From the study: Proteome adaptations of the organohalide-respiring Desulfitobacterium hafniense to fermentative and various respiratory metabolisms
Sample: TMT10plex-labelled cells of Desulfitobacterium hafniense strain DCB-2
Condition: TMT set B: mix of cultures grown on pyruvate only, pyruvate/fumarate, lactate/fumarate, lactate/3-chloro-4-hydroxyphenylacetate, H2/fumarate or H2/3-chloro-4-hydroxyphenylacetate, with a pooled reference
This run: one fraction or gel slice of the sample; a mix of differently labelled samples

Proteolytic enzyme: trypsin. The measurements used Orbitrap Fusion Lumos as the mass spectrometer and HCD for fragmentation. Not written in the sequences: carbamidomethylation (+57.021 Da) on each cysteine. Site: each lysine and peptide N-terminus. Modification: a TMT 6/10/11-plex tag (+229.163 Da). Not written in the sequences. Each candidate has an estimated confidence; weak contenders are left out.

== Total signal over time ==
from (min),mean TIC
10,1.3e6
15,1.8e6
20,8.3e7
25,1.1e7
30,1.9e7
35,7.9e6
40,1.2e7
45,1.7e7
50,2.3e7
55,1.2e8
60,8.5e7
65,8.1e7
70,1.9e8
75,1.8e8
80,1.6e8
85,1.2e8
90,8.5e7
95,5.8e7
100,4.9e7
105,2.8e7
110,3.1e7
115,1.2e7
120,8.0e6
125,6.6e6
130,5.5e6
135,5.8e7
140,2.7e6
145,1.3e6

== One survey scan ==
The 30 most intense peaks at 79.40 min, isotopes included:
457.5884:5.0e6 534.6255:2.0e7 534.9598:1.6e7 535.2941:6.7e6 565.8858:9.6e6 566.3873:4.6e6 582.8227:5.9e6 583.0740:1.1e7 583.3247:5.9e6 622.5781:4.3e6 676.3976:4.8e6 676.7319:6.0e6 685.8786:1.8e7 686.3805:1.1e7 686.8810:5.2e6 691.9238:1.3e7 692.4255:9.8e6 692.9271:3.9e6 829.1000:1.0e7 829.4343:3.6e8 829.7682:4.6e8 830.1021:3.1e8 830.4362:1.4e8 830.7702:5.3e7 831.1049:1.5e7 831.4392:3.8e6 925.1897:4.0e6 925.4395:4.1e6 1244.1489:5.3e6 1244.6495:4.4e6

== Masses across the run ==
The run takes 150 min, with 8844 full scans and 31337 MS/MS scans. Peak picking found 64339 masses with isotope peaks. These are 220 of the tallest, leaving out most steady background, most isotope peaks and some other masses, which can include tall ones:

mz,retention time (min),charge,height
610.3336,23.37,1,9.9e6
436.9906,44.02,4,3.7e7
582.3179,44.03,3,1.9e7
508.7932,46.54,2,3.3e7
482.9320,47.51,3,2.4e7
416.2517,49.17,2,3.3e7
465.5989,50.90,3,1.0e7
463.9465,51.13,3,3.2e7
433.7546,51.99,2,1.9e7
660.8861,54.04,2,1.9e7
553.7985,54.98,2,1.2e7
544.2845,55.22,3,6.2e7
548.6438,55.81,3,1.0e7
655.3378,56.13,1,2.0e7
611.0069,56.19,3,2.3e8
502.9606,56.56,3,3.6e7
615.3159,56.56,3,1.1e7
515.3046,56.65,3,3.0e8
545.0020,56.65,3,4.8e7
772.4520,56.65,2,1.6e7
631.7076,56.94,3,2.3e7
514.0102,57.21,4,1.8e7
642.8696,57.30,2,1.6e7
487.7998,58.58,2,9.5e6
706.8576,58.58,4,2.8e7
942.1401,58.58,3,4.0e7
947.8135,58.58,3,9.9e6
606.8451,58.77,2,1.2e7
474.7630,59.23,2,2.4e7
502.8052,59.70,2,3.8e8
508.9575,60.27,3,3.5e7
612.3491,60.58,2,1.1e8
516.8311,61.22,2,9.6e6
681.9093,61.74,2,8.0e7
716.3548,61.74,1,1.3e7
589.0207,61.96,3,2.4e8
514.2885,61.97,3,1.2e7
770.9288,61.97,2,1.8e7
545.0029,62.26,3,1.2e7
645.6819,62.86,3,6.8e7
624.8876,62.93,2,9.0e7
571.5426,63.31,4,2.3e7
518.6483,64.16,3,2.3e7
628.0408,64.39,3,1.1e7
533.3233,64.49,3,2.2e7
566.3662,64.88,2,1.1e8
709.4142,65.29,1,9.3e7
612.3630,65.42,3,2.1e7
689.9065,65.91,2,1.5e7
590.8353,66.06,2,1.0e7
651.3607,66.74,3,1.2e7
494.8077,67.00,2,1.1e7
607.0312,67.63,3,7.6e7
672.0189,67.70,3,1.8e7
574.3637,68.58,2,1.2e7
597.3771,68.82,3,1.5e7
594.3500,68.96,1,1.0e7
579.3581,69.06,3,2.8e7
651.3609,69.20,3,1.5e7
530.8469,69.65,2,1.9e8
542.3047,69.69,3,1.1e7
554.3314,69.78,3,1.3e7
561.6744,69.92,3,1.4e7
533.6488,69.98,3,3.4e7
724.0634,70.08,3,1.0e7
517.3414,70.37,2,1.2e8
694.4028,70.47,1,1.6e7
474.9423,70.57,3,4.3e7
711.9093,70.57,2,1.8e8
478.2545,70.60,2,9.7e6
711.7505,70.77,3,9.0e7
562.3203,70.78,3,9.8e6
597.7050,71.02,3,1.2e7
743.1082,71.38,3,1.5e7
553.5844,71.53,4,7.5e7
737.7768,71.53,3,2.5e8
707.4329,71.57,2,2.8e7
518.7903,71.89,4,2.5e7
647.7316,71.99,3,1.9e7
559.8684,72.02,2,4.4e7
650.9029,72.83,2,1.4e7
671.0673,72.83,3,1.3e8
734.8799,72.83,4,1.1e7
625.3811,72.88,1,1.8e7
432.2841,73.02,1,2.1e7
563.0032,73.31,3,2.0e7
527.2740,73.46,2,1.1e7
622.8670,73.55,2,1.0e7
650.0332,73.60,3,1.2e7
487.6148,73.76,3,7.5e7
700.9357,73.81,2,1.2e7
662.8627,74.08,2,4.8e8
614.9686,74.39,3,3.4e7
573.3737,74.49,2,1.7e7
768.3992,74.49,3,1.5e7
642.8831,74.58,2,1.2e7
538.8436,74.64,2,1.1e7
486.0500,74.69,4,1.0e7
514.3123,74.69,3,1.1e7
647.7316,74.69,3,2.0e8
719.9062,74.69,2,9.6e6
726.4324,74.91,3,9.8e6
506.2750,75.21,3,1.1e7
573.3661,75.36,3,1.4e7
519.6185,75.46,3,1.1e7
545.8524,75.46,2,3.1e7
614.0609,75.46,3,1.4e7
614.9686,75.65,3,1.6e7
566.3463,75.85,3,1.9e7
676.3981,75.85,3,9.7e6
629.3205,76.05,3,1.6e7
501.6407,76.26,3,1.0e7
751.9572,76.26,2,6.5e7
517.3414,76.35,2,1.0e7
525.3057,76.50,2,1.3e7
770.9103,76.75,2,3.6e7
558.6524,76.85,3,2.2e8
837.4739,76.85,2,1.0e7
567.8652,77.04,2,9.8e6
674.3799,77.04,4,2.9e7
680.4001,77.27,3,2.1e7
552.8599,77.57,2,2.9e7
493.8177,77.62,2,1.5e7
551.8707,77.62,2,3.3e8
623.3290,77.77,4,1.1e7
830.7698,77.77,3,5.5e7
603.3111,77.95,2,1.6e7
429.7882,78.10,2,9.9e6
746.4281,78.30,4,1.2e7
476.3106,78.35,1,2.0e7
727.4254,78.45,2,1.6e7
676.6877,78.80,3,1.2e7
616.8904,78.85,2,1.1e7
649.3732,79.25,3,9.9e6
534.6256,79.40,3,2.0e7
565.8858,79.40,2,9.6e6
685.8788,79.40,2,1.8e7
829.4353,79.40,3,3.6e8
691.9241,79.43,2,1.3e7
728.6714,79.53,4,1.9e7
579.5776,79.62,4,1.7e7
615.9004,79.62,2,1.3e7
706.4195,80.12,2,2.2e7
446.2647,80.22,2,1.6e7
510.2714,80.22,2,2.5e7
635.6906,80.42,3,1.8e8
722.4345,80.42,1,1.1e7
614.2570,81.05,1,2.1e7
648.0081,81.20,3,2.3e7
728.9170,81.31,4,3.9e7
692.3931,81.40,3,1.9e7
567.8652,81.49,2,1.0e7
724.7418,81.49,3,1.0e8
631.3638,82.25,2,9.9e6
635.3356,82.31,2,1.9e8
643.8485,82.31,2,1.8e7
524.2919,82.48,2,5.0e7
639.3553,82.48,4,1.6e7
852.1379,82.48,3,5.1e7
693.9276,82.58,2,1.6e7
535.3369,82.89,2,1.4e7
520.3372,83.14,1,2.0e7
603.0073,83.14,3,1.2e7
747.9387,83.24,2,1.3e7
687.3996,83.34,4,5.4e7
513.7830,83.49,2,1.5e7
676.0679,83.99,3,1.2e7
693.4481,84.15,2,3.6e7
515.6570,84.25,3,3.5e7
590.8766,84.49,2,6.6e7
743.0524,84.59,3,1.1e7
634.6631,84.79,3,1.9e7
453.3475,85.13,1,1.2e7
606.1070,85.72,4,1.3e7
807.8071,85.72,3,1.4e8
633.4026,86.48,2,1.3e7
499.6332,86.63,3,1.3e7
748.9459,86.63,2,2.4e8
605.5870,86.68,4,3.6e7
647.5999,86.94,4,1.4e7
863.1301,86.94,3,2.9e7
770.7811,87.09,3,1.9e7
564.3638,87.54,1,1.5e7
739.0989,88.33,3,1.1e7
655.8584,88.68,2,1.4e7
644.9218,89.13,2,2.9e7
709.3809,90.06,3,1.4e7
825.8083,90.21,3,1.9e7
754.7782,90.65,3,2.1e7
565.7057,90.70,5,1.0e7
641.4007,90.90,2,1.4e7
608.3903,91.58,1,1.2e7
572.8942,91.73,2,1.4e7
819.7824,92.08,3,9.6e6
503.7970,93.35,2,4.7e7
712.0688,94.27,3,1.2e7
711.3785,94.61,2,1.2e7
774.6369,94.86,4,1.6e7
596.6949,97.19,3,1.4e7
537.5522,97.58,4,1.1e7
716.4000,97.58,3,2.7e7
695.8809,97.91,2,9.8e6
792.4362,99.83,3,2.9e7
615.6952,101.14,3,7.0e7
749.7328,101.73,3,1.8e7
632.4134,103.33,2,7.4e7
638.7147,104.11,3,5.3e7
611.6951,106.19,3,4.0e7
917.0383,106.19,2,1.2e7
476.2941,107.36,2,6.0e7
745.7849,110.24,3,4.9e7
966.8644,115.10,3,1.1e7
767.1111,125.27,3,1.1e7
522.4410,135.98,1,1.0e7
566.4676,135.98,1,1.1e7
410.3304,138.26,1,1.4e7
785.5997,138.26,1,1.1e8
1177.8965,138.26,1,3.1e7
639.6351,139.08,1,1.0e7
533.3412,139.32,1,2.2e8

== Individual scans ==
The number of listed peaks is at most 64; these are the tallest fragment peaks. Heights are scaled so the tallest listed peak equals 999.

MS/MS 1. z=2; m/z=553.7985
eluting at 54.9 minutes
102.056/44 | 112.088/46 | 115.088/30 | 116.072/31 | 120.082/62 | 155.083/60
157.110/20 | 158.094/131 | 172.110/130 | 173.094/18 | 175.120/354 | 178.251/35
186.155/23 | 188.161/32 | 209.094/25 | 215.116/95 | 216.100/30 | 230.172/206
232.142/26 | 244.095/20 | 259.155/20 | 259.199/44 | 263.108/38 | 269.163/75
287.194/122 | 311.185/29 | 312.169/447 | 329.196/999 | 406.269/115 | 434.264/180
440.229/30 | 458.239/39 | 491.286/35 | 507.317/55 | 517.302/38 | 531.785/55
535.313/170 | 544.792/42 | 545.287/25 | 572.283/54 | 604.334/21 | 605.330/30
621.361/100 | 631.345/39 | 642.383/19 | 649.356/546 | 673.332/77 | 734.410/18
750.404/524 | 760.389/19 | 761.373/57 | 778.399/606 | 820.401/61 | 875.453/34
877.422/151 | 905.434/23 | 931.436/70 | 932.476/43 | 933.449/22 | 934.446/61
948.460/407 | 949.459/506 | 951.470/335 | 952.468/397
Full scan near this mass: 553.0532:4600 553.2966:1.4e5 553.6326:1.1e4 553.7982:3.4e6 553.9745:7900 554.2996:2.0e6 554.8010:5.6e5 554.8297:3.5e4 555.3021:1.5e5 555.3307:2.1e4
Interpreted peaks: 175.120 y1; 232.142 y2; 329.196 y3; 458.239 y4; 572.283 y5; 673.332 y6; 820.401 y7; 287.194 b1; 434.264 b2; 535.313 b3; 649.356 b4; 778.399 b5; 875.453 b6; 932.476 b7; 157.110 y1-H2O; 158.094 y1-NH3; 215.116 y2-NH3; 311.185 y3-H2O; 312.169 y3-NH3; 440.229 y4-H2O; 517.302 b3-H2O; 631.345 b4-H2O; 760.389 b5-H2O; 761.373 b5-NH3; 259.199 a1; 406.269 a2; 507.317 a3; 621.361 a4; 750.404 a5; 544.792 precursor-H2O^2; 545.287 precursor-NH3^2; 155.083 int PG; 216.100 int TN; 244.095 int NE; 102.056 imm(E); 112.088 imm(R-NH3); 120.082 imm(F); 230.172 tag ion
Sequences that fit:
* GFTNEPGR, 99%

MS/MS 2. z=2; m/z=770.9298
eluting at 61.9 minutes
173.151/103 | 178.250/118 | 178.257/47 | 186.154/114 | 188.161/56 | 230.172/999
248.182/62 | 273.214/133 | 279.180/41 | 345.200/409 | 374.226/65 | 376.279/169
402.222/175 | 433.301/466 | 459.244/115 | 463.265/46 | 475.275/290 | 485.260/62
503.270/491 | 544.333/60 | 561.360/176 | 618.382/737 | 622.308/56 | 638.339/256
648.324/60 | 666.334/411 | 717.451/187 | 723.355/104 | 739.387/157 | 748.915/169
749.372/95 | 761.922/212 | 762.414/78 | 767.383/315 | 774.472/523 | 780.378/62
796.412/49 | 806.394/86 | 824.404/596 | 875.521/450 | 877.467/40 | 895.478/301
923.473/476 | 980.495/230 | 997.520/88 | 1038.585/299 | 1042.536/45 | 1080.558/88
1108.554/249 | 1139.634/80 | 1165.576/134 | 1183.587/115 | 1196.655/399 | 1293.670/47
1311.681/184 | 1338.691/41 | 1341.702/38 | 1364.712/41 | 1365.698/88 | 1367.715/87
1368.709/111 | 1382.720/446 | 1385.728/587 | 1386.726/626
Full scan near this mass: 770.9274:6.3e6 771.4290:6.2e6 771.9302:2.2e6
Interpreted peaks: 376.279 y1; 433.301 y2; 561.360 y3; 618.382 y4; 717.451 y5; 774.472 y6; 875.521 y7; 1038.585 y8; 1139.634 y9; 1196.655 y10; 345.200 b1; 402.222 b2; 503.270 b3; 666.334 b4; 767.383 b5; 824.404 b6; 923.473 b7; 980.495 b8; 1108.554 b9; 1165.576 b10; 544.333 y3-NH3; 485.260 b3-H2O; 648.324 b4-H2O; 749.372 b5-H2O; 806.394 b6-H2O; 374.226 a2; 475.275 a3; 638.339 a4; 739.387 a5; 796.412 a6; 895.478 a7; 1080.558 a9; 761.922 precursor-H2O^2; 762.414 precursor-NH3^2; 230.172 tag ion
Sequences that fit:
* DGTYTGVGQGK, 99%

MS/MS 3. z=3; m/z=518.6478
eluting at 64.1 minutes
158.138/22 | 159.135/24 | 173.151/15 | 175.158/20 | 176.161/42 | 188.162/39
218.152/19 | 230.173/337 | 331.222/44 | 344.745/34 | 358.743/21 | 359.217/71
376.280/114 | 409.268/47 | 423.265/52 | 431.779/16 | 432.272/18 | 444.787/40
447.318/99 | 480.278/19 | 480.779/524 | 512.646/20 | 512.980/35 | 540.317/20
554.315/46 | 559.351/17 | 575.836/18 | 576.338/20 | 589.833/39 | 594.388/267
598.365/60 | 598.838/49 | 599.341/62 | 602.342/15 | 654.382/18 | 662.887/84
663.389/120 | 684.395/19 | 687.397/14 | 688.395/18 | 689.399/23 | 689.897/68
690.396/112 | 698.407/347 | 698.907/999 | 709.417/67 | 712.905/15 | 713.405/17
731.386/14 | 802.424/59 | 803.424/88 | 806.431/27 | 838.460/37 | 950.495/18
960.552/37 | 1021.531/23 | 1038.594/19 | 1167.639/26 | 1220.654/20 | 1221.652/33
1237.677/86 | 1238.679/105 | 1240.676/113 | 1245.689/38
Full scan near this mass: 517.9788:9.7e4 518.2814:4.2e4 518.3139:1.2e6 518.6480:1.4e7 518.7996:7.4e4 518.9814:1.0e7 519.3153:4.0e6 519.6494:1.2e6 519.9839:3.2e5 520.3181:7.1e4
Interpreted peaks: 376.280 y1; 447.318 y2; 594.388 y3; 709.417 y4; 838.460 y5; 598.365 y6^2; 359.217 b1; 358.743 b2^2; 423.265 b3^2; 960.552 b4; 480.779 b4^2; 554.315 b5^2; 589.833 b6^2; 331.222 a1; 512.646 precursor-H2O^3; 602.342 int KED; 230.173 tag ion; 512.980 precursor-H2O^3 M+1
Sequences that fit:
* EKEDFAK, 99%

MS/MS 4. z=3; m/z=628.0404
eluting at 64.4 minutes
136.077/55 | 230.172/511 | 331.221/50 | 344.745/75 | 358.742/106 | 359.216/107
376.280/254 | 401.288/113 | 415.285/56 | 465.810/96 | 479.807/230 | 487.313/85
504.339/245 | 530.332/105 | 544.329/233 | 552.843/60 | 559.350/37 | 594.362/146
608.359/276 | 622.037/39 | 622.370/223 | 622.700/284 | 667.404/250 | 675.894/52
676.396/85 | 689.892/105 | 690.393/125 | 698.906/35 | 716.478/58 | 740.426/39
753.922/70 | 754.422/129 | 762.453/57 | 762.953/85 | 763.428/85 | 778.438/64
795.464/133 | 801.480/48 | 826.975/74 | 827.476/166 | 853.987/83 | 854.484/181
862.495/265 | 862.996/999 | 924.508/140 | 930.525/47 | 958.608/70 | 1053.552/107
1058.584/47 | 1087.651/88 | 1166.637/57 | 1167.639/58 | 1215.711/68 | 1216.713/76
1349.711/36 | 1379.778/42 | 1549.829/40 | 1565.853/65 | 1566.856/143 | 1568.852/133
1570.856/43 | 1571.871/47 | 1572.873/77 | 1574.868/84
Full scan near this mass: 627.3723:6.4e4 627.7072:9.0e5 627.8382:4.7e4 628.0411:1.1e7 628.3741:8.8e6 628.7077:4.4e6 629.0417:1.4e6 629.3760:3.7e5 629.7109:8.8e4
Interpreted peaks: 376.280 y1; 504.339 y2; 667.404 y3; 795.464 y4; 924.508 y5; 1053.552 y6; 1166.637 y7; 762.453 y8^2; 359.216 b1; 716.478 b2; 358.742 b2^2; 415.285 b3^2; 958.608 b4; 479.807 b4^2; 1087.651 b5; 544.329 b5^2; 1215.711 b6; 608.359 b6^2; 689.892 b7^2; 753.922 b8^2; 487.313 y2-NH3; 778.438 y4-NH3; 331.221 a1; 622.037 precursor-H2O^3; 622.370 precursor-NH3^3; 136.077 imm(Y); 230.172 tag ion; 622.700 precursor-NH3^3 M+1; 690.393 b7^2 M+1; 762.953 y8^2 M+1; 1167.639 y7 M+1; 1216.713 b6 M+1
Sequences that fit:
* EKIEEQYQK, 99%

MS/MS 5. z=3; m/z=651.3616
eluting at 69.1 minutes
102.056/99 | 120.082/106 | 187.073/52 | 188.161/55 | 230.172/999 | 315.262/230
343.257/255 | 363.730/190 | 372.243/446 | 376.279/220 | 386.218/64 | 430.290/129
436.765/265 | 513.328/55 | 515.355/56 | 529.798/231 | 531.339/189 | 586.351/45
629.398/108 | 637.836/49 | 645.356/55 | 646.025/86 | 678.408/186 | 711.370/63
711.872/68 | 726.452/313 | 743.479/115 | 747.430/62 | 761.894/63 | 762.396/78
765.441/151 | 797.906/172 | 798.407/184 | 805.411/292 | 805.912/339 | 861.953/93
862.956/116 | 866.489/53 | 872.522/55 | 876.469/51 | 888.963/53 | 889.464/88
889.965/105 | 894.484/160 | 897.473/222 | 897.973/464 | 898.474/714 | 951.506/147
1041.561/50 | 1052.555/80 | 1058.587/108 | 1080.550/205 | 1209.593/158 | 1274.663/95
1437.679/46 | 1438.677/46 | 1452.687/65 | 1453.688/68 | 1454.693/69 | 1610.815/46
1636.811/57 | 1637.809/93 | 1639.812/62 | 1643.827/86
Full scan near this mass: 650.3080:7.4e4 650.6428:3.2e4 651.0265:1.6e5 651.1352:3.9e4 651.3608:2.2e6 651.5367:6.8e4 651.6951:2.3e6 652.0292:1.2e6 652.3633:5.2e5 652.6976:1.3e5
Interpreted peaks: 376.279 y1; 743.479 y4; 372.243 y4^2; 872.522 y5; 436.765 y5^2; 1058.587 y7; 529.798 y7^2; 1274.663 y9; 637.836 y9^2; 711.370 y10^2; 761.894 y11^2; 805.411 y12^2; 343.257 b1; 430.290 b2; 531.339 b3; 678.408 b4; 765.441 b5; 894.484 b6; 951.506 b7; 1080.550 b8; 1209.593 b9; 515.355 y2-NH3; 629.398 y3-NH3; 726.452 y4-NH3; 363.730 y4-NH3^2; 1041.561 y7-NH3; 513.328 b3-H2O; 747.430 b5-H2O; 876.469 b6-H2O; 315.262 a1; 866.489 a6; 1052.555 a8; 645.356 precursor-H2O^3; 187.073 int EG; 102.056 imm(E); 120.082 imm(F); 230.172 tag ion; 711.872 y10^2 M+1; 762.396 y11^2 M+1; 805.912 y12^2 M+1
Sequences that fit:
* ISTFSEGEEPNRK, 99%

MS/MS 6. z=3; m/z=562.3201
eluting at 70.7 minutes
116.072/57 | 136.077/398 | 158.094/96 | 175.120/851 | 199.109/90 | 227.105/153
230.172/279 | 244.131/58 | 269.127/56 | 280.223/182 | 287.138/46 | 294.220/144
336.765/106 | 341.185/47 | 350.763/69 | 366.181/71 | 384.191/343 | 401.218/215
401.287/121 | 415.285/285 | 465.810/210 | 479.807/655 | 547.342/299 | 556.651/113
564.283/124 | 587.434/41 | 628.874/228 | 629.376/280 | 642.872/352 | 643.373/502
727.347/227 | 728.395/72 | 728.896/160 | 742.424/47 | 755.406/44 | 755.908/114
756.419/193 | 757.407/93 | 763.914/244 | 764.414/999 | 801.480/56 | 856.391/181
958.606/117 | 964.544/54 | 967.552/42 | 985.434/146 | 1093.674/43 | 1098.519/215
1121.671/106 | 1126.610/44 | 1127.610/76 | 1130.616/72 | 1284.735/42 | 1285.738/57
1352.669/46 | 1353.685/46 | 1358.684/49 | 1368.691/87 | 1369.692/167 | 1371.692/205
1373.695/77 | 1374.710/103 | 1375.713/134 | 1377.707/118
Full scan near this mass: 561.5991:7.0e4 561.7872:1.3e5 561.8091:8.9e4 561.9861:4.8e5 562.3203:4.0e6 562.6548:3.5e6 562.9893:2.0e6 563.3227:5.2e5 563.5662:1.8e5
Interpreted peaks: 175.120 y1; 401.218 y3; 564.283 y4; 727.347 y5; 856.391 y6; 985.434 y7; 1098.519 y8; 587.434 b1; 294.220 b1^2; 350.763 b2^2; 415.285 b3^2; 958.606 b4; 479.807 b4^2; 1121.671 b5; 1284.735 b6; 642.872 b6^2; 158.094 y1-NH3; 287.138 y2-NH3; 384.191 y3-NH3; 1093.674 a5; 199.109 int PE-CO; 227.105 int PE; 136.077 imm(Y); 230.172 tag ion; 643.373 b6^2 M+1; 1285.738 b6 M+1
Sequences that fit:
* KLEEYYPER, 99%

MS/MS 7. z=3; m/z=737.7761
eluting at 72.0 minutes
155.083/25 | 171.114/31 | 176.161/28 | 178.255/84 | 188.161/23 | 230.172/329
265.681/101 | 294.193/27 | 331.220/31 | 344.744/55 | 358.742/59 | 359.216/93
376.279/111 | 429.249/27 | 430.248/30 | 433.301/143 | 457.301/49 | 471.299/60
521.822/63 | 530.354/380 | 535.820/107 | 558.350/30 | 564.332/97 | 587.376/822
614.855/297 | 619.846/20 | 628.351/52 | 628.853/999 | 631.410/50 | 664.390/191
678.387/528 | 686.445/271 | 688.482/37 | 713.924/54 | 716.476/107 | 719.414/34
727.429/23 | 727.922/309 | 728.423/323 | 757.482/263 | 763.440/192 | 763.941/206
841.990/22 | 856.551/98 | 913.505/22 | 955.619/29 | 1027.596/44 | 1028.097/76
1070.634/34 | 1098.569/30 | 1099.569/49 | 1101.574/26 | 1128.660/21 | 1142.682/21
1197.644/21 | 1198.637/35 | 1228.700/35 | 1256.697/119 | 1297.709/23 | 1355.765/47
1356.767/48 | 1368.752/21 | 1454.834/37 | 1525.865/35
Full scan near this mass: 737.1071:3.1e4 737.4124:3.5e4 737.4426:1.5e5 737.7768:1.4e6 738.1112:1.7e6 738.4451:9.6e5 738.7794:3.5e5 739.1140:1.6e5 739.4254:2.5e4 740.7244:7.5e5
Interpreted peaks: 376.279 y1; 433.301 y2; 530.354 y3; 265.681 y3^2; 587.376 y4; 294.193 y4^2; 686.445 y5; 757.482 y6; 856.551 y7; 955.619 y8; 359.216 b1; 716.476 b2; 358.742 b2^2; 471.299 b4^2; 1070.634 b5; 535.820 b5^2; 564.332 b6^2; 1256.697 b7; 628.853 b7^2; 1355.765 b8; 678.387 b8^2; 1454.834 b9; 727.922 b9^2; 1525.865 b10; 763.440 b10^2; 619.846 b7-H2O^2; 719.414 b9-NH3^2; 331.220 a1; 688.482 a2; 1228.700 a7; 155.083 int GP; 171.114 int VA; 230.172 tag ion; 728.423 b9^2 M+1; 763.941 b10^2 M+1; 1356.767 b8 M+1
Sequences that fit:
* EKPQEGEVVAVGPGK, 99%

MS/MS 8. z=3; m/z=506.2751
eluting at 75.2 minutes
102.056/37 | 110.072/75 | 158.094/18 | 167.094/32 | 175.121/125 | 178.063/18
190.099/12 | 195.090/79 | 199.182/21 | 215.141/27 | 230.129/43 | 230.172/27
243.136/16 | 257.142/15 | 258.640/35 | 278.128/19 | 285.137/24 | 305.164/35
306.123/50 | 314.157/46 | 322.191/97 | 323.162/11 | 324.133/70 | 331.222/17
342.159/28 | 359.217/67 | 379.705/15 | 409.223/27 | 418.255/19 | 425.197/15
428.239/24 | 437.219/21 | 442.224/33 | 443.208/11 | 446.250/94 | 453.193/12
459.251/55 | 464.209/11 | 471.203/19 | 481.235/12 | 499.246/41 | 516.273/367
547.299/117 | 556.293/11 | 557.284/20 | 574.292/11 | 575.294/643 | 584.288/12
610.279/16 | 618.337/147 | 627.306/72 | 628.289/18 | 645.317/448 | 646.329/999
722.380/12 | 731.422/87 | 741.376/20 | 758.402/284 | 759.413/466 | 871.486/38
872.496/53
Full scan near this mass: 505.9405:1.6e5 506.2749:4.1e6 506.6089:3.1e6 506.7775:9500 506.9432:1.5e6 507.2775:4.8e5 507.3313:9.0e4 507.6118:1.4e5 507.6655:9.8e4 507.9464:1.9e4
Interpreted peaks: 175.121 y1; 322.191 y2; 459.251 y3; 230.129 y3^2; 516.273 y4; 258.640 y4^2; 645.317 y5; 323.162 y5^2; 758.402 y6; 379.705 y6^2; 871.486 y7; 359.217 b1; 446.250 b2; 575.294 b3; 646.329 b4; 759.413 b5; 872.496 b6; 158.094 y1-NH3; 305.164 y2-NH3; 442.224 y3-NH3; 499.246 y4-NH3; 627.306 y5-H2O; 628.289 y5-NH3; 314.157 y5-H2O^2; 741.376 y6-NH3; 428.239 b2-H2O; 557.284 b3-H2O; 331.222 a1; 418.255 a2; 547.299 a3; 618.337 a4; 731.422 a5; 167.094 int GH-CO; 195.090 int GH; 215.141 int LE-CO; 243.136 int LE; 257.142 int HF-CO; 285.137 int HF; 306.123 int EGH-H2O; 324.133 int EGH; 342.159 int GHF; 437.219 int LEGH; 471.203 int EGHF; 102.056 imm(E); 110.072 imm(H); 230.172 tag ion
Sequences that fit:
* ESEALLEGHFR, 99%

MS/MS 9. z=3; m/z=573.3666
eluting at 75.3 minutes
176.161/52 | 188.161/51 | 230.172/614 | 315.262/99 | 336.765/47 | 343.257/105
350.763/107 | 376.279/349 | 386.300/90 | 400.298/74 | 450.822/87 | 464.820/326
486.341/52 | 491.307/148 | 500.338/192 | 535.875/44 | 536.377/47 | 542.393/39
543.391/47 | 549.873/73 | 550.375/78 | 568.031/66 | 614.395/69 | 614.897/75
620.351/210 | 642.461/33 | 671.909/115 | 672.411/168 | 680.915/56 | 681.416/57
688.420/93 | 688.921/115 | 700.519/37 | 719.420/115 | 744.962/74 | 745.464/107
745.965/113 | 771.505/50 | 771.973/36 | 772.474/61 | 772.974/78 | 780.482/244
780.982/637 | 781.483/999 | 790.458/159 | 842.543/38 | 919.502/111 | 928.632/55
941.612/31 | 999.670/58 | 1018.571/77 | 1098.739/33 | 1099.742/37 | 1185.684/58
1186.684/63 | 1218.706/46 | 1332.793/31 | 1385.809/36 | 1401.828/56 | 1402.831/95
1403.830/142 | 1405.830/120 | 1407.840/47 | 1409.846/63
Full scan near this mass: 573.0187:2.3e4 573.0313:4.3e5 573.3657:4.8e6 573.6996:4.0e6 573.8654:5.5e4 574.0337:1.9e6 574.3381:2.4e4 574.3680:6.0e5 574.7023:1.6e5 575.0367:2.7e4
Interpreted peaks: 376.279 y1; 491.307 y2; 620.351 y3; 719.420 y4; 790.458 y5; 919.502 y6; 1018.571 y7; 688.420 y8^2; 343.257 b1; 700.519 b2; 350.763 b2^2; 400.298 b3^2; 928.632 b4; 464.820 b4^2; 999.670 b5; 500.338 b5^2; 1098.739 b6; 549.873 b6^2; 614.395 b7^2; 671.909 b8^2; 315.262 a1; 230.172 tag ion; 550.375 b6^2 M+1; 614.897 b7^2 M+1; 672.411 b8^2 M+1; 688.921 y8^2 M+1; 1099.742 b6 M+1
Sequences that fit:
* IKVEAVEDK, 99%

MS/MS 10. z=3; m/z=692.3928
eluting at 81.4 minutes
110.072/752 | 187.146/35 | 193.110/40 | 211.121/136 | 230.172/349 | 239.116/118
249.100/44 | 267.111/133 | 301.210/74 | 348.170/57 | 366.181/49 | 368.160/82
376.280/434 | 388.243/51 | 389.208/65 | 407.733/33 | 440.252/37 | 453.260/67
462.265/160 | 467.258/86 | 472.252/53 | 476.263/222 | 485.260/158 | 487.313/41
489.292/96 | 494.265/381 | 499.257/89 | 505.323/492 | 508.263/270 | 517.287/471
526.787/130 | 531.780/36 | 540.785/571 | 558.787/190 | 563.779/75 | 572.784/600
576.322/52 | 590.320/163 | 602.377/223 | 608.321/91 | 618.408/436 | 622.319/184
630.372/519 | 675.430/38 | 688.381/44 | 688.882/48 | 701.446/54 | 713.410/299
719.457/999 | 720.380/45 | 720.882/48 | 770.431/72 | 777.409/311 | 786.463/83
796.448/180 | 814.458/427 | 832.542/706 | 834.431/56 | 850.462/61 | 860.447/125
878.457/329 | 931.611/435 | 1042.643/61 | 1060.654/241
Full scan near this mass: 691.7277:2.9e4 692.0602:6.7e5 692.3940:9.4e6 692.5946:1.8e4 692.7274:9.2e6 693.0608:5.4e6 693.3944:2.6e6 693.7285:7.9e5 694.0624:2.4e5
Interpreted peaks: 376.280 y1; 505.323 y2; 618.408 y3; 719.457 y4; 832.542 y5; 931.611 y6; 1060.654 y7; 301.210 b1; 388.243 b2; 517.287 b3; 630.372 b4; 777.409 b5; 878.457 b6; 508.263 b7^2; 572.784 b8^2; 622.319 b9^2; 487.313 y2-H2O; 701.446 y4-H2O; 1042.643 y7-H2O; 713.410 b5-CH4SO; 814.458 b6-CH4SO; 860.447 b6-H2O; 499.257 b7-H2O^2; 563.779 b8-H2O^2; 720.380 b11-H2O^2; 489.292 a3; 602.377 a4; 850.462 a6; 211.121 int TH-CO; 239.116 int TH; 249.100 int HE-H2O; 267.111 int HE; 348.170 int HEV-H2O; 366.181 int HEV; 368.160 int THE; 110.072 imm(H); 230.172 tag ion; 720.882 b11-H2O^2 M+1
Sequences that fit:
* ASEIM(+15.99)THEVITLEK, 99%

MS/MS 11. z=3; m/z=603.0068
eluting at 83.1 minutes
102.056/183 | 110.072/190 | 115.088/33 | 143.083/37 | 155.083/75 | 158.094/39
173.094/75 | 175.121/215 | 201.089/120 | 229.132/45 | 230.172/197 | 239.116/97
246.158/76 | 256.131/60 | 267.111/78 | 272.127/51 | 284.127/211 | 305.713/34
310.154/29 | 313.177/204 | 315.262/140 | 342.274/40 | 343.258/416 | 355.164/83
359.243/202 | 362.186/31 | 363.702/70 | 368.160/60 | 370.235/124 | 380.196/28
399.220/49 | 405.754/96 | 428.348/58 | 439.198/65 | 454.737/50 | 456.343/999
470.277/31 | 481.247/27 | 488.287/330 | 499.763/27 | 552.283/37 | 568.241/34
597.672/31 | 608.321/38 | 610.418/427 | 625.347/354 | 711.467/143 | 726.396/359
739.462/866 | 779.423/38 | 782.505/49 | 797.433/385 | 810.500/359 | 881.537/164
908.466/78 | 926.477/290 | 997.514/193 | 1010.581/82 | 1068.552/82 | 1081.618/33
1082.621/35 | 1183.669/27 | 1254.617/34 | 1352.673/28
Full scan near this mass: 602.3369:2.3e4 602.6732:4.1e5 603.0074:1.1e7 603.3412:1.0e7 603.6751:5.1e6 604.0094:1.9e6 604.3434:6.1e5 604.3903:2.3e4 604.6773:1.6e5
Interpreted peaks: 175.121 y1; 246.158 y2; 359.243 y3; 488.287 y4; 625.347 y5; 313.177 y5^2; 726.396 y6; 363.702 y6^2; 797.433 y7; 399.220 y7^2; 926.477 y8; 997.514 y9; 1068.552 y10; 1254.617 y12; 343.258 b1; 456.343 b2; 610.418 b4; 739.462 b5; 810.500 b6; 881.537 b7; 1010.581 b8; 1081.618 b9; 158.094 y1-NH3; 229.132 y2-NH3; 470.277 y4-H2O; 608.321 y5-NH3; 779.423 y7-H2O; 908.466 y8-H2O; 454.737 y8-H2O^2; 315.262 a1; 428.348 a2; 711.467 a5; 782.505 a6; 115.088 int AA-CO; 143.083 int AA; 155.083 int PG; 173.094 int AT; 201.089 int EA; 239.116 int TH; 267.111 int HE; 272.127 int EAA; 284.127 int PGE; 310.154 int ATH; 355.164 int PGEA; 362.186 int HEL-H2O; 368.160 int THE; 380.196 int HEL; 439.198 int EATH; 481.247 int THEL; 102.056 imm(E); 110.072 imm(H); 230.172 tag ion; 1082.621 b9 M+1
Sequences that fit:
* ILPGEAAEATHELAR, 99%

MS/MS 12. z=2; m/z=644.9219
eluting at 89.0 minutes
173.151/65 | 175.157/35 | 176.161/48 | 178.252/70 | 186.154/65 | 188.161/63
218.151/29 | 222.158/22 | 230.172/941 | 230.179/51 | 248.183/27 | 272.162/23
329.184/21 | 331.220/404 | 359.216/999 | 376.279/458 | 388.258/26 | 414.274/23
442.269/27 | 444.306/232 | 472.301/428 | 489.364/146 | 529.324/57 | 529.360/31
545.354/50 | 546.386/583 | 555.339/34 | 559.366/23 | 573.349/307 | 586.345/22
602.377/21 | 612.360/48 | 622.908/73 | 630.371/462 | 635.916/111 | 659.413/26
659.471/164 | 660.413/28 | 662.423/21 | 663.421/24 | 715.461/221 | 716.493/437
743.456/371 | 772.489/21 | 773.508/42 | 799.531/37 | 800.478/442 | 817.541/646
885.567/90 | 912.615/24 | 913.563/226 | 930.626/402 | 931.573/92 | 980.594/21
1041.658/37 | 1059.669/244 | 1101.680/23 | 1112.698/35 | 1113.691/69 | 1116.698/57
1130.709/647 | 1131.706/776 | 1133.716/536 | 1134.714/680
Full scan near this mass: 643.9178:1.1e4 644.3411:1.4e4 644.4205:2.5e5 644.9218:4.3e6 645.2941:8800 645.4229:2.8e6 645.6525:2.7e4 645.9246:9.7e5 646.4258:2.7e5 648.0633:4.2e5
Interpreted peaks: 376.279 y1; 489.364 y2; 546.386 y3; 659.471 y4; 716.493 y5; 817.541 y6; 930.626 y7; 359.216 b1; 472.301 b2; 573.349 b3; 630.371 b4; 743.456 b5; 800.478 b6; 913.563 b7; 529.360 y3-NH3; 799.531 y6-H2O; 912.615 y7-H2O; 555.339 b3-H2O; 612.360 b4-H2O; 331.220 a1; 444.306 a2; 545.354 a3; 602.377 a4; 715.461 a5; 885.567 a7; 635.916 precursor-H2O^2; 272.162 int ITG; 329.184 int TGLG; 230.172 tag ion
Sequences that fit:
* EITGLGLK, 99%

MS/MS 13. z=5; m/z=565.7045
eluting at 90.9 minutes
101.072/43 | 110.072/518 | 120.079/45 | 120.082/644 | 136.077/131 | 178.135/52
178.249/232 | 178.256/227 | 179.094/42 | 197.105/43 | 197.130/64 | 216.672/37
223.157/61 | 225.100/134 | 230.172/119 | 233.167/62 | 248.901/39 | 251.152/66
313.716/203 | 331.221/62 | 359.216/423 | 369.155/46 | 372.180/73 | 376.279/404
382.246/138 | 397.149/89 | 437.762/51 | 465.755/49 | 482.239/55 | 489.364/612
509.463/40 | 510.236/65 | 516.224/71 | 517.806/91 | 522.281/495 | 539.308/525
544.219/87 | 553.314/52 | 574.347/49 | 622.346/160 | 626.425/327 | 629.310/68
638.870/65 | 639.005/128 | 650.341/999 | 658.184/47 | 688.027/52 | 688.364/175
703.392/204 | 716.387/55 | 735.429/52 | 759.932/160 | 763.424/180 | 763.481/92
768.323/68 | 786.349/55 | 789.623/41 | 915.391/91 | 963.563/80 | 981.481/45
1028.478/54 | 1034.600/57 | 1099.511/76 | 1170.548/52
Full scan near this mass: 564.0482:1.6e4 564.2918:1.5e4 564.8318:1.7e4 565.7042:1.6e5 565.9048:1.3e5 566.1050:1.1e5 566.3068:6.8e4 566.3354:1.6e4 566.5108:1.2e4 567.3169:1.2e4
Interpreted peaks: 376.279 y1; 489.364 y2; 626.425 y3; 313.716 y3^2; 763.481 y4; 382.246 y4^2; 963.563 y6; 1034.600 y7; 517.806 y7^2; 574.347 y8^2; 638.870 y9^2; 703.392 y10^2; 759.932 y11^2; 639.005 y15^3; 688.027 y16^3; 359.216 b1; 522.281 b2; 650.341 b3; 763.424 b4; 437.762 y5-H2O^2; 331.221 a1; 622.346 a3; 735.429 a4; 197.105 int SH-CO; 223.157 int HL-CO; 225.100 int SH; 251.152 int HL; 372.180 int LEE; 397.149 int GDSH; 101.072 imm(Q); 110.072 imm(H); 120.082 imm(F); 136.077 imm(Y); 230.172 tag ion
Sequences that fit:
* EYQIFGDSHLEEIAAEHHLK, 99%

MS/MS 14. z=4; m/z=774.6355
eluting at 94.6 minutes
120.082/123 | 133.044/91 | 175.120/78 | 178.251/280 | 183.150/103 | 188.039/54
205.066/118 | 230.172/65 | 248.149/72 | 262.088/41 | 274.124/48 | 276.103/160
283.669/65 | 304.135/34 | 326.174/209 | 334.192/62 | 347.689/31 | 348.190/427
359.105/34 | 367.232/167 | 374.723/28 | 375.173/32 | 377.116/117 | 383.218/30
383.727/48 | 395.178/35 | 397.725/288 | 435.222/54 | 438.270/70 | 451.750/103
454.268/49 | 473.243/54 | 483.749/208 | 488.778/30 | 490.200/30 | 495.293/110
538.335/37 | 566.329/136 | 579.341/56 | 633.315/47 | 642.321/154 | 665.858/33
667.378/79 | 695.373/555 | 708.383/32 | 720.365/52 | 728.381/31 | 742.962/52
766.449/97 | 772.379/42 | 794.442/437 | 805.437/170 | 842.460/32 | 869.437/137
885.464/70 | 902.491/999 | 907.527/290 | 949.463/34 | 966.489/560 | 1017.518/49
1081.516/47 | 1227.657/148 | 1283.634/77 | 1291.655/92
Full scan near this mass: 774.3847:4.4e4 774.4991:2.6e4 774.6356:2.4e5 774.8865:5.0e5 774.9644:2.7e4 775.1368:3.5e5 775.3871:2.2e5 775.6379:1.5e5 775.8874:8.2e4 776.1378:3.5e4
Interpreted peaks: 175.120 y1; 383.218 y3; 772.379 y6; 869.437 y7; 435.222 y7^2; 966.489 y8; 483.749 y8^2; 1081.516 y9; 1291.655 y11; 367.232 b1; 438.270 b2; 495.293 b3; 248.149 b3^2; 566.329 b4; 283.669 b4^2; 695.373 b5; 348.190 b5^2; 794.442 b6; 397.725 b6^2; 907.527 b7; 454.268 b7^2; 1283.634 b10; 642.321 b10^2; 720.365 b12^2; 579.341 y5-CH4SO; 708.383 y6-CH4SO; 805.437 y7-CH4SO; 902.491 y8-CH4SO; 949.463 y8-NH3; 451.750 y8-CH4SO^2; 1017.518 y9-CH4SO; 1227.657 y11-CH4SO; 633.315 b10-H2O^2; 538.335 a4; 667.378 a5; 766.449 a6; 205.066 int GM(+15.99); 262.088 int CT; 274.124 int IC; 276.103 int GM(+15.99)A; 304.135 int VGM(+15.99); 326.174 int PLD; 359.105 int CTD-H2O; 375.173 int ICT; 377.116 int CTD; 473.243 int FPLD; 490.200 int ICTD; 120.082 imm(F); 133.044 imm(C(cam)); 230.172 tag ion
Sequences that fit:
* HAGAEVICTDVGM(+15.99)AFPLDPPELM(+15.99)AHR, 99%

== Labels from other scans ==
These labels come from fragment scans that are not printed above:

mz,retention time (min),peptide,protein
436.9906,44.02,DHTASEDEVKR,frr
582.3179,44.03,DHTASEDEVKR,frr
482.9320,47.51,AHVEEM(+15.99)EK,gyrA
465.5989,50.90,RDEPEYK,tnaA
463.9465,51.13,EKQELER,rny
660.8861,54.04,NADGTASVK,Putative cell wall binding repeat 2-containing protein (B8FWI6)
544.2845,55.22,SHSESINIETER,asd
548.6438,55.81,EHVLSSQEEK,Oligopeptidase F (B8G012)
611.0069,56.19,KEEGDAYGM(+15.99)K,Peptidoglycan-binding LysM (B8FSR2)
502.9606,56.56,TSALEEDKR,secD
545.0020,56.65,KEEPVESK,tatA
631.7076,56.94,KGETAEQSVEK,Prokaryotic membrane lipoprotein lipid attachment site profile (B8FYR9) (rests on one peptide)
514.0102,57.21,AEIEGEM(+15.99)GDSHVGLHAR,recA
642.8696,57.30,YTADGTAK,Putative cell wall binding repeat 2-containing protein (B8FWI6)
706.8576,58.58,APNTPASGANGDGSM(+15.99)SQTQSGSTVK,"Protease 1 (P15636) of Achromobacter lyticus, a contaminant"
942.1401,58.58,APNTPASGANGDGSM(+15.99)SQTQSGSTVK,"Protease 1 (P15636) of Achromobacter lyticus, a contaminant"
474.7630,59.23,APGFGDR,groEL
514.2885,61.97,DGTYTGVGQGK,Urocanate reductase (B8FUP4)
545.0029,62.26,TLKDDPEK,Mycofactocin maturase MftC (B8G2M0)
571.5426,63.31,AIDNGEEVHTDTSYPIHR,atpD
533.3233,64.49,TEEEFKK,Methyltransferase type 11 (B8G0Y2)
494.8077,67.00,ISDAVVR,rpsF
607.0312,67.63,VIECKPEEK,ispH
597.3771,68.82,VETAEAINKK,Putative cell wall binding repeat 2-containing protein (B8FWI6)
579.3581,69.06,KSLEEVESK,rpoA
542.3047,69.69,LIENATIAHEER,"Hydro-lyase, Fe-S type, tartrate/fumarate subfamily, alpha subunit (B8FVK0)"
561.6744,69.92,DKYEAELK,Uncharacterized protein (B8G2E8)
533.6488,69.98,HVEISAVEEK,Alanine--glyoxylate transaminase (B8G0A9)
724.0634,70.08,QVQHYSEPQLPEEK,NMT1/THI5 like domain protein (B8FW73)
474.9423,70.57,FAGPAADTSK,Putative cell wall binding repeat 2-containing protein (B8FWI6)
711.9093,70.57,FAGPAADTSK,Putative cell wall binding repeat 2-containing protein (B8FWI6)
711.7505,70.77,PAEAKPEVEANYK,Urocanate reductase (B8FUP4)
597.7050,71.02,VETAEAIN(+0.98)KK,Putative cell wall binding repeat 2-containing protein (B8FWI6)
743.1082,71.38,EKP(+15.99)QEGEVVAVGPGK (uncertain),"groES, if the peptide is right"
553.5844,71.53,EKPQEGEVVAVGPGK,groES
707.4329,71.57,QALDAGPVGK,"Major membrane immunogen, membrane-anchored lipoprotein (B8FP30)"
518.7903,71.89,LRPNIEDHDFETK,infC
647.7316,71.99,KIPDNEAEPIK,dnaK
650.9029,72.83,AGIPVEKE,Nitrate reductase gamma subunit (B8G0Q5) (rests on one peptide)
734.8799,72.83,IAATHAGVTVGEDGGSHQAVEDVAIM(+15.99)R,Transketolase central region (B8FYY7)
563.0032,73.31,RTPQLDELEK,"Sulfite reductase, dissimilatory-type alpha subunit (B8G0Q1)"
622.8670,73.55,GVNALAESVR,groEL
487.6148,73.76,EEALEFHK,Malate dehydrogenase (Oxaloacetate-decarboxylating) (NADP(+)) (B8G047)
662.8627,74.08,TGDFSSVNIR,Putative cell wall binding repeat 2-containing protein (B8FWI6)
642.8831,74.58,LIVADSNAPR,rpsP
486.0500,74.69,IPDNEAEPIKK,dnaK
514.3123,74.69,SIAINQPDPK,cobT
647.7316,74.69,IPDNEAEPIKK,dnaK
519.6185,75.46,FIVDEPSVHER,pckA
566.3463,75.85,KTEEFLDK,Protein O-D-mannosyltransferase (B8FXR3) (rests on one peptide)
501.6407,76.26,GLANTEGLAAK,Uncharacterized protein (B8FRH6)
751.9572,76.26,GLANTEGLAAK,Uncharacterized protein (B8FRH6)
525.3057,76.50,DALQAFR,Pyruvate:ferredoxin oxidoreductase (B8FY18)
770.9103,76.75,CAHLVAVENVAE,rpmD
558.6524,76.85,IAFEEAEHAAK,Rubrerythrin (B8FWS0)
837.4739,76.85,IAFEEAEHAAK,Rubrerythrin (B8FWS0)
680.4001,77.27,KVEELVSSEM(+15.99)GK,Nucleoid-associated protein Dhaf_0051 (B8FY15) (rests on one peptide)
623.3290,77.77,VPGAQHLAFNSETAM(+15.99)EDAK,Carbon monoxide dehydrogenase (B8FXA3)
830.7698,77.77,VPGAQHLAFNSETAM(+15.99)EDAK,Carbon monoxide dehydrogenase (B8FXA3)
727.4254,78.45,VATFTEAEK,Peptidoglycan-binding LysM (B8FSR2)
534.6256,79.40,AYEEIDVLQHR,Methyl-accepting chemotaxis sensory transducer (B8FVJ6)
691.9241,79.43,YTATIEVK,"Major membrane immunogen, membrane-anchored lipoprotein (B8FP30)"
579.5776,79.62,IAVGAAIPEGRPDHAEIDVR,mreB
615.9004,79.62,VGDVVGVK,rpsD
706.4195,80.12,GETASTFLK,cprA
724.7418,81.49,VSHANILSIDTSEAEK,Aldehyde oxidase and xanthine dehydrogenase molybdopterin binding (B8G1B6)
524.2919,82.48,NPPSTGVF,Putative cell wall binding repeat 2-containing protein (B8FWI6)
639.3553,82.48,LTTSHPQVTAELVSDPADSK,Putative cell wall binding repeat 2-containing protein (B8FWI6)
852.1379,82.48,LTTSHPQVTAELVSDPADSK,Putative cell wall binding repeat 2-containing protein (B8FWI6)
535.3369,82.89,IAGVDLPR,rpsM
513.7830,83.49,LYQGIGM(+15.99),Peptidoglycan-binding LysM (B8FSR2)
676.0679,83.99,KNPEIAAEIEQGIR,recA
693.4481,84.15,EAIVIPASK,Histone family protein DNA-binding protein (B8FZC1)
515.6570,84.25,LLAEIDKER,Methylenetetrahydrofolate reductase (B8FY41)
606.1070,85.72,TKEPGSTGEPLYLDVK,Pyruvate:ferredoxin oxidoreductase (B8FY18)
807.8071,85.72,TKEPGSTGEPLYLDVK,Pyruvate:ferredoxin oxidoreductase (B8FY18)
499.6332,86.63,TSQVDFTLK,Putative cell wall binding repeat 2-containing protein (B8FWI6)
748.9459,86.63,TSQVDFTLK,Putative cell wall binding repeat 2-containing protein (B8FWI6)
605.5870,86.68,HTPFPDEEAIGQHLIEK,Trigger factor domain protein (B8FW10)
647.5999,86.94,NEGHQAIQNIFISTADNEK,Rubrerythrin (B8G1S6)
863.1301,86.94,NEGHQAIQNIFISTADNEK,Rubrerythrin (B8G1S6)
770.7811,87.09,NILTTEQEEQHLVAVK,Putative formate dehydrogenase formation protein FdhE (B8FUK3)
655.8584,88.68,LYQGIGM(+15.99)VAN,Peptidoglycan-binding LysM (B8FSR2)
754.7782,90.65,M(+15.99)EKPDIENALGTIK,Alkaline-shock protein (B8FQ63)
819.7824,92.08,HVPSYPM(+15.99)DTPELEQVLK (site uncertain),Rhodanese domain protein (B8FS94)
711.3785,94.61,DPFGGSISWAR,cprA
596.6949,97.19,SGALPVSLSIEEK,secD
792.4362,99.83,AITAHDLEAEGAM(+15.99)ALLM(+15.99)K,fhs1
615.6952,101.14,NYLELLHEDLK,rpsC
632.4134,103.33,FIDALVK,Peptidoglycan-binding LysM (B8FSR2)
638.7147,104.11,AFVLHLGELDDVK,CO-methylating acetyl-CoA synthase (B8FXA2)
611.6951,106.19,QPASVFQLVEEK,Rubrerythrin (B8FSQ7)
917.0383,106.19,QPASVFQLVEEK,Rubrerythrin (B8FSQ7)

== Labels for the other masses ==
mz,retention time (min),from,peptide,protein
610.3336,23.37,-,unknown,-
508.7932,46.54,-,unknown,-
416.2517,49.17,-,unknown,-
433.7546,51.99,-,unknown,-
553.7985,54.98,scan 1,GFTNEPGR,Uncharacterized protein (B8FZX6)
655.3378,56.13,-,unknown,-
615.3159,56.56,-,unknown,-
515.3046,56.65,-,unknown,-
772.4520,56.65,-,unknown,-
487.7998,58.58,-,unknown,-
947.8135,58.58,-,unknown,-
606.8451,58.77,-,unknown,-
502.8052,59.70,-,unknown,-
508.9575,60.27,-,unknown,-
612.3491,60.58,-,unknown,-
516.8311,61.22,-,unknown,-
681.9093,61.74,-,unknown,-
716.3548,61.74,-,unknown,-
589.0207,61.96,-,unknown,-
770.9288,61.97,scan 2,DGTYTGVGQGK,Urocanate reductase (B8FUP4)
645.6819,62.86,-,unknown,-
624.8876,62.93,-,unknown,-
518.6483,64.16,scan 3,EKEDFAK,grpE
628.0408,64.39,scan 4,EKIEEQYQK,gyrA
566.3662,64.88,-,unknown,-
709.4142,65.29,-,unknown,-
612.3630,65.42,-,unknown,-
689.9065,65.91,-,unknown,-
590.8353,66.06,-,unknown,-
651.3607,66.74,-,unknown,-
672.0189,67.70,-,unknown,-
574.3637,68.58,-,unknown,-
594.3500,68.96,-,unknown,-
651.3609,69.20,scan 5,ISTFSEGEEPNRK,khpB
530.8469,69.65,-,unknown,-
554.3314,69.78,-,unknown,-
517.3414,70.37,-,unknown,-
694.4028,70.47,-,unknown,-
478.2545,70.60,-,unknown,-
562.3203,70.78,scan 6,KLEEYYPER,hemC
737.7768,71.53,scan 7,EKPQEGEVVAVGPGK,groES
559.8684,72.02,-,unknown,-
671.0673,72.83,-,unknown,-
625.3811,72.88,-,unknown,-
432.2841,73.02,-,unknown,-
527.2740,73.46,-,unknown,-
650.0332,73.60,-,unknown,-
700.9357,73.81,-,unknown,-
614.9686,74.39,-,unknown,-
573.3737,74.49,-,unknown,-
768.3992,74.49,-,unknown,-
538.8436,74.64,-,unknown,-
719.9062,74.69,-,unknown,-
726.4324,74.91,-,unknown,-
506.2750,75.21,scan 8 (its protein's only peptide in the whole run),ESEALLEGHFR,pyrE (rests on one peptide)
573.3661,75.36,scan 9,IKVEAVEDK,ATPase AAA-2 domain protein (B8G1T3)
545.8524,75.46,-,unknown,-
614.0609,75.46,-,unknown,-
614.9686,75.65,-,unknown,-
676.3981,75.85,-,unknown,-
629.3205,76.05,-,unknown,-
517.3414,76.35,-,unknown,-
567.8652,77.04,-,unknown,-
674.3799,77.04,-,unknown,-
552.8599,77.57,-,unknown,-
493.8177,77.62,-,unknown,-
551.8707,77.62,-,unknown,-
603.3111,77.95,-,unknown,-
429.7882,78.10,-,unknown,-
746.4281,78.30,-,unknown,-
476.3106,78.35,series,"probably an ethoxylated polymer, in a series 44.026 Da apart in neutral mass",-
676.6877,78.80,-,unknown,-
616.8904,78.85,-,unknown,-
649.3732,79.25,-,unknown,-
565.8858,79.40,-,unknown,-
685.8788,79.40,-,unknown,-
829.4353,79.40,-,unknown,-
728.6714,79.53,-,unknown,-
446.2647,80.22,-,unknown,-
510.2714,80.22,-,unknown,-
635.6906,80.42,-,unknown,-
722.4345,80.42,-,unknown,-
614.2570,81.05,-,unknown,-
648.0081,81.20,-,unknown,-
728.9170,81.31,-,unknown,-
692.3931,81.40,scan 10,ASEIM(+15.99)THEVITLEK,Putative signal transduction protein with CBS domains (B8FZL8)
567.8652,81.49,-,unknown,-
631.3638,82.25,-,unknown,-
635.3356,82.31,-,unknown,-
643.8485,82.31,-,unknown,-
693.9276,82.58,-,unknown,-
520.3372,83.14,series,"probably an ethoxylated polymer, in a series 44.026 Da apart in neutral mass",-
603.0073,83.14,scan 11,ILPGEAAEATHELAR,Electron transfer flavoprotein subunit beta (B8FXG6)
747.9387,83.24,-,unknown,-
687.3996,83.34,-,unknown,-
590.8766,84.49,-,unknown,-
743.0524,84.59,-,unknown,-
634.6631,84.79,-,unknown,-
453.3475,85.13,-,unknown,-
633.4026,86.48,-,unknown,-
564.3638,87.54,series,"probably an ethoxylated polymer, in a series 44.026 Da apart in neutral mass",-
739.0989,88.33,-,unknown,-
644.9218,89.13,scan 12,EITGLGLK,rplL
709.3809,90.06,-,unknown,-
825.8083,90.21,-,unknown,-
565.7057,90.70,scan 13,EYQIFGDSHLEEIAAEHHLK,Iron-sulfur cluster carrier protein (B8FRB0)
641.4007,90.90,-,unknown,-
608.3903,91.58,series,"probably an ethoxylated polymer, in a series 44.026 Da apart in neutral mass",-
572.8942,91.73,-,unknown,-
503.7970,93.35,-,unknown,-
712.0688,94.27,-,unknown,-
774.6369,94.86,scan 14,HAGAEVICTDVGM(+15.99)AFPLDPPELM(+15.99)AHR,cobT
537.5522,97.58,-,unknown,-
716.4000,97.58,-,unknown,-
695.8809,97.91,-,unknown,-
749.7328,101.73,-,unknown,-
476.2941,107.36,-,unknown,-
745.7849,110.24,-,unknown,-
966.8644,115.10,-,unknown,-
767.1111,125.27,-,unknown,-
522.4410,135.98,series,"probably an ethoxylated polymer, in a series 44.026 Da apart in neutral mass",-
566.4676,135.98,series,"probably an ethoxylated polymer, in a series 44.026 Da apart in neutral mass",-
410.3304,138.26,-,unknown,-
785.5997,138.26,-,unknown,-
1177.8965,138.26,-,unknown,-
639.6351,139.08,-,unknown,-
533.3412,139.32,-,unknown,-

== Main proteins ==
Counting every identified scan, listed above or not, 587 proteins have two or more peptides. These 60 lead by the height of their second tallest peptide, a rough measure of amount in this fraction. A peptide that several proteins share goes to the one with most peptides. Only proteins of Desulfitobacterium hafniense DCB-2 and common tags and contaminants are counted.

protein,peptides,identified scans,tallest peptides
"Putative cell wall binding repeat 2-containing protein (Dhaf_4483, B8FWI6)",67,96,4.8e8 2.4e8 5.1e7
"Peptidoglycan-binding LysM (Dhaf_2242, B8FSR2)",22,30,2.3e8 7.4e7 1.6e7
"Chaperone protein DnaK (dnaK, B8FUN4)",24,41,2.0e8 1.9e7 7.8e6
"Urocanate reductase (Dhaf_4309, B8FUP4)",23,35,9.0e7 1.8e7 5.1e6
"Multifunctional fusion protein (secD, B8FQU8)",9,14,3.6e7 1.4e7 6.6e6
"Pyruvate:ferredoxin oxidoreductase (Dhaf_0054, B8FY18)",34,48,1.4e8 1.3e7 7.1e6
"Major membrane immunogen, membrane-anchored lipoprotein (Dhaf_1503, B8FP30)",12,34,2.8e7 1.3e7 6.2e6
"3-chloro-4-hydroxyphenylacetate reductive dehalogenase (cprA, P81594)",16,27,2.2e7 1.2e7 9.4e6
"Protein RecA (recA, B8G068)",4,10,1.8e7 1.2e7 6.0e4
"DNA gyrase subunit A (gyrA, B8FXX1)",13,20,2.4e7 1.1e7 3.1e6
"Nicotinate-nucleotide--dimethylbenzimidazole phosphoribosyltransferase (cobT, B8G2F3)",11,19,1.6e7 1.1e7 1.7e6
"Chaperonin GroEL (groEL, B8FNT7)",20,26,2.4e7 1.0e7 9.4e6
"Methyl-accepting chemotaxis sensory transducer (Dhaf_4393, B8FVJ6)",5,10,2.0e7 1.0e7 5.5e5
"Rhodanese domain protein (Dhaf_1513, B8FP40)",8,11,9.1e6 9.0e6 6.1e6
"Porphobilinogen deaminase (hemC, B8G2M2)",4,7,9.8e6 8.5e6 2.4e5
"Rubrerythrin (Dhaf_4567, B8FWS0)",8,11,2.2e8 8.4e6 1.6e6
"Uncharacterized protein (Dhaf_3720, B8FRH6)",17,21,6.5e7 8.1e6 2.2e6
"Hydrogen:quinone oxidoreductase (Dhaf_2742, B8FWF6)",14,20,8.1e6 7.9e6 7.7e6
"Co-chaperonin GroES (groES, B8FNT6)",3,11,2.5e8 7.5e6 4.8e6
"UvrB/UvrC protein (Dhaf_0387, B8G1T1)",2,3,7.9e6 6.7e6
"Flagellin (Dhaf_4189, B8FTV4)",12,22,6.8e6 6.6e6 6.0e6
"ATPase AAA-2 domain protein (Dhaf_0389, B8G1T3)",17,21,1.4e7 6.5e6 5.0e6
"Large ribosomal subunit protein uL10 (rplJ, B8G1V2)",9,10,7.9e6 6.5e6 3.7e6
"Ribonuclease Y (rny, Q24W62)",11,17,3.2e7 6.1e6 1.1e6
"Rubrerythrin (Dhaf_0382, B8G1S6)",11,18,2.9e7 5.9e6 1.4e6
"Elongation factor Tu (tuf, B8G1W4)",18,23,9.4e6 5.8e6 2.9e6
"Methyltransferase type 11 (Dhaf_0334, B8G0Y2)",5,12,2.2e7 5.7e6 1.6e6
"Trigger factor domain protein (Dhaf_0732, B8FW10)",7,11,3.6e7 5.5e6 1.5e6
"Small ribosomal subunit protein uS3 (rpsC, B8G1X2)",6,10,7.0e7 5.5e6 1.4e6
"Formate--tetrahydrofolate ligase 1 (fhs1, Q251P8)",11,19,2.9e7 5.4e6 3.2e6
"Putative signal transduction protein with CBS domains (Dhaf_1032, B8FZL8)",2,4,1.9e7 5.1e6
"Chaperone protein HtpG (htpG, Q24VT7)",9,13,7.2e6 4.9e6 9.9e5
"Aldehyde oxidase and xanthine dehydrogenase molybdopterin binding (Dhaf_3146, B8G1B6)",22,31,1.0e8 4.8e6 3.8e6
"4-hydroxy-3-methylbut-2-enyl diphosphate reductase (ispH, B8G2Q3)",13,16,7.6e7 4.8e6 2.2e6
"Sulfite reductase, dissimilatory-type alpha subunit (Dhaf_0252, B8G0Q1)",11,19,2.0e7 4.6e6 2.2e6
"Carbon monoxide dehydrogenase (Dhaf_2798, B8FXA3)",23,30,1.1e7 4.5e6 3.7e6
"Small ribosomal subunit protein uS13 (rpsM, B8G1Z1)",5,8,1.4e7 4.4e6 1.4e6
"Malate dehydrogenase (Oxaloacetate-decarboxylating) (NADP(+)) (Dhaf_3085, B8G047)",6,7,7.5e7 4.3e6 7.4e5
"Small ribosomal subunit protein uS4 (rpsD, B8G1Z3)",5,6,1.3e7 4.2e6 2.6e6
"Citryl-CoA lyase (Dhaf_3086, B8G048)",11,15,4.6e6 4.1e6 3.3e6
"Large ribosomal subunit protein bL19 (rplS, B8FRL1)",3,4,5.0e6 4.1e6 1.2e6
"ATP synthase subunit beta (atpD, B8FZ34)",11,18,2.3e7 3.9e6 2.8e6
"Large ribosomal subunit protein uL18 (rplR, B8G1Y2)",5,5,8.3e6 3.9e6 1.7e6
"CO-methylating acetyl-CoA synthase (Dhaf_2797, B8FXA2)",17,25,5.3e7 3.8e6 3.1e6
"Large ribosomal subunit protein uL30 (rpmD, B8G1Y4)",4,7,3.6e7 3.8e6 2.7e6
"Mycofactocin maturase MftC (Dhaf_3352, B8G2M0)",4,5,1.2e7 3.7e6 9.6e5
"Extracellular solute-binding protein family 5 (Dhaf_3016, B8FZX8)",15,27,6.1e6 3.5e6 3.4e6
"Protein translocase subunit SecA (secA, Q24MT3)",12,15,6.8e6 3.5e6 1.8e6
"Elongation factor Ts (tsf, B8FRG4)",6,8,3.6e6 3.5e6 3.1e6
"Iron-sulfur cluster carrier protein (Dhaf_1985, B8FRB0)",7,10,1.0e7 3.4e6 2.5e6
"NADH-quinone oxidoreductase subunit D (nuoD, Q24UB8)",7,9,4.9e6 3.4e6 9.5e5
"Large ribosomal subunit protein bL17 (rplQ, B8G1Z5)",4,6,5.2e6 3.4e6 2.5e6
"Large ribosomal subunit protein uL22 (rplV, B8G1X1)",3,4,7.3e6 3.4e6 1.5e5
"Adenosylcobinamide kinase (Dhaf_3286, B8G2F4)",10,15,3.9e6 3.3e6 2.0e6
"Keratin, type I cytoskeletal 10 (KRT10, P13645, Homo sapiens), a common contaminant",8,8,3.6e6 3.3e6 1.5e6
"Preprotein translocase, YajC subunit (Dhaf_3621, B8FQV1)",5,5,4.3e6 3.3e6 8.1e5
"Rhamnan synthesis F (Dhaf_4462, B8FVR3)",3,4,5.4e6 3.3e6 2.2e5
"Bifunctional protein FolD 2 (folD2, Q24UZ7)",6,9,4.2e6 3.2e6 2.8e6
"Iron-sulfur cluster binding protein (Dhaf_3260, B8G1M6)",2,4,5.4e6 3.2e6
"CO dehydrogenase/acetyl-CoA synthase delta subunit, TIM barrel (Dhaf_2793, B8FX98)",10,13,6.9e6 3.0e6 2.7e6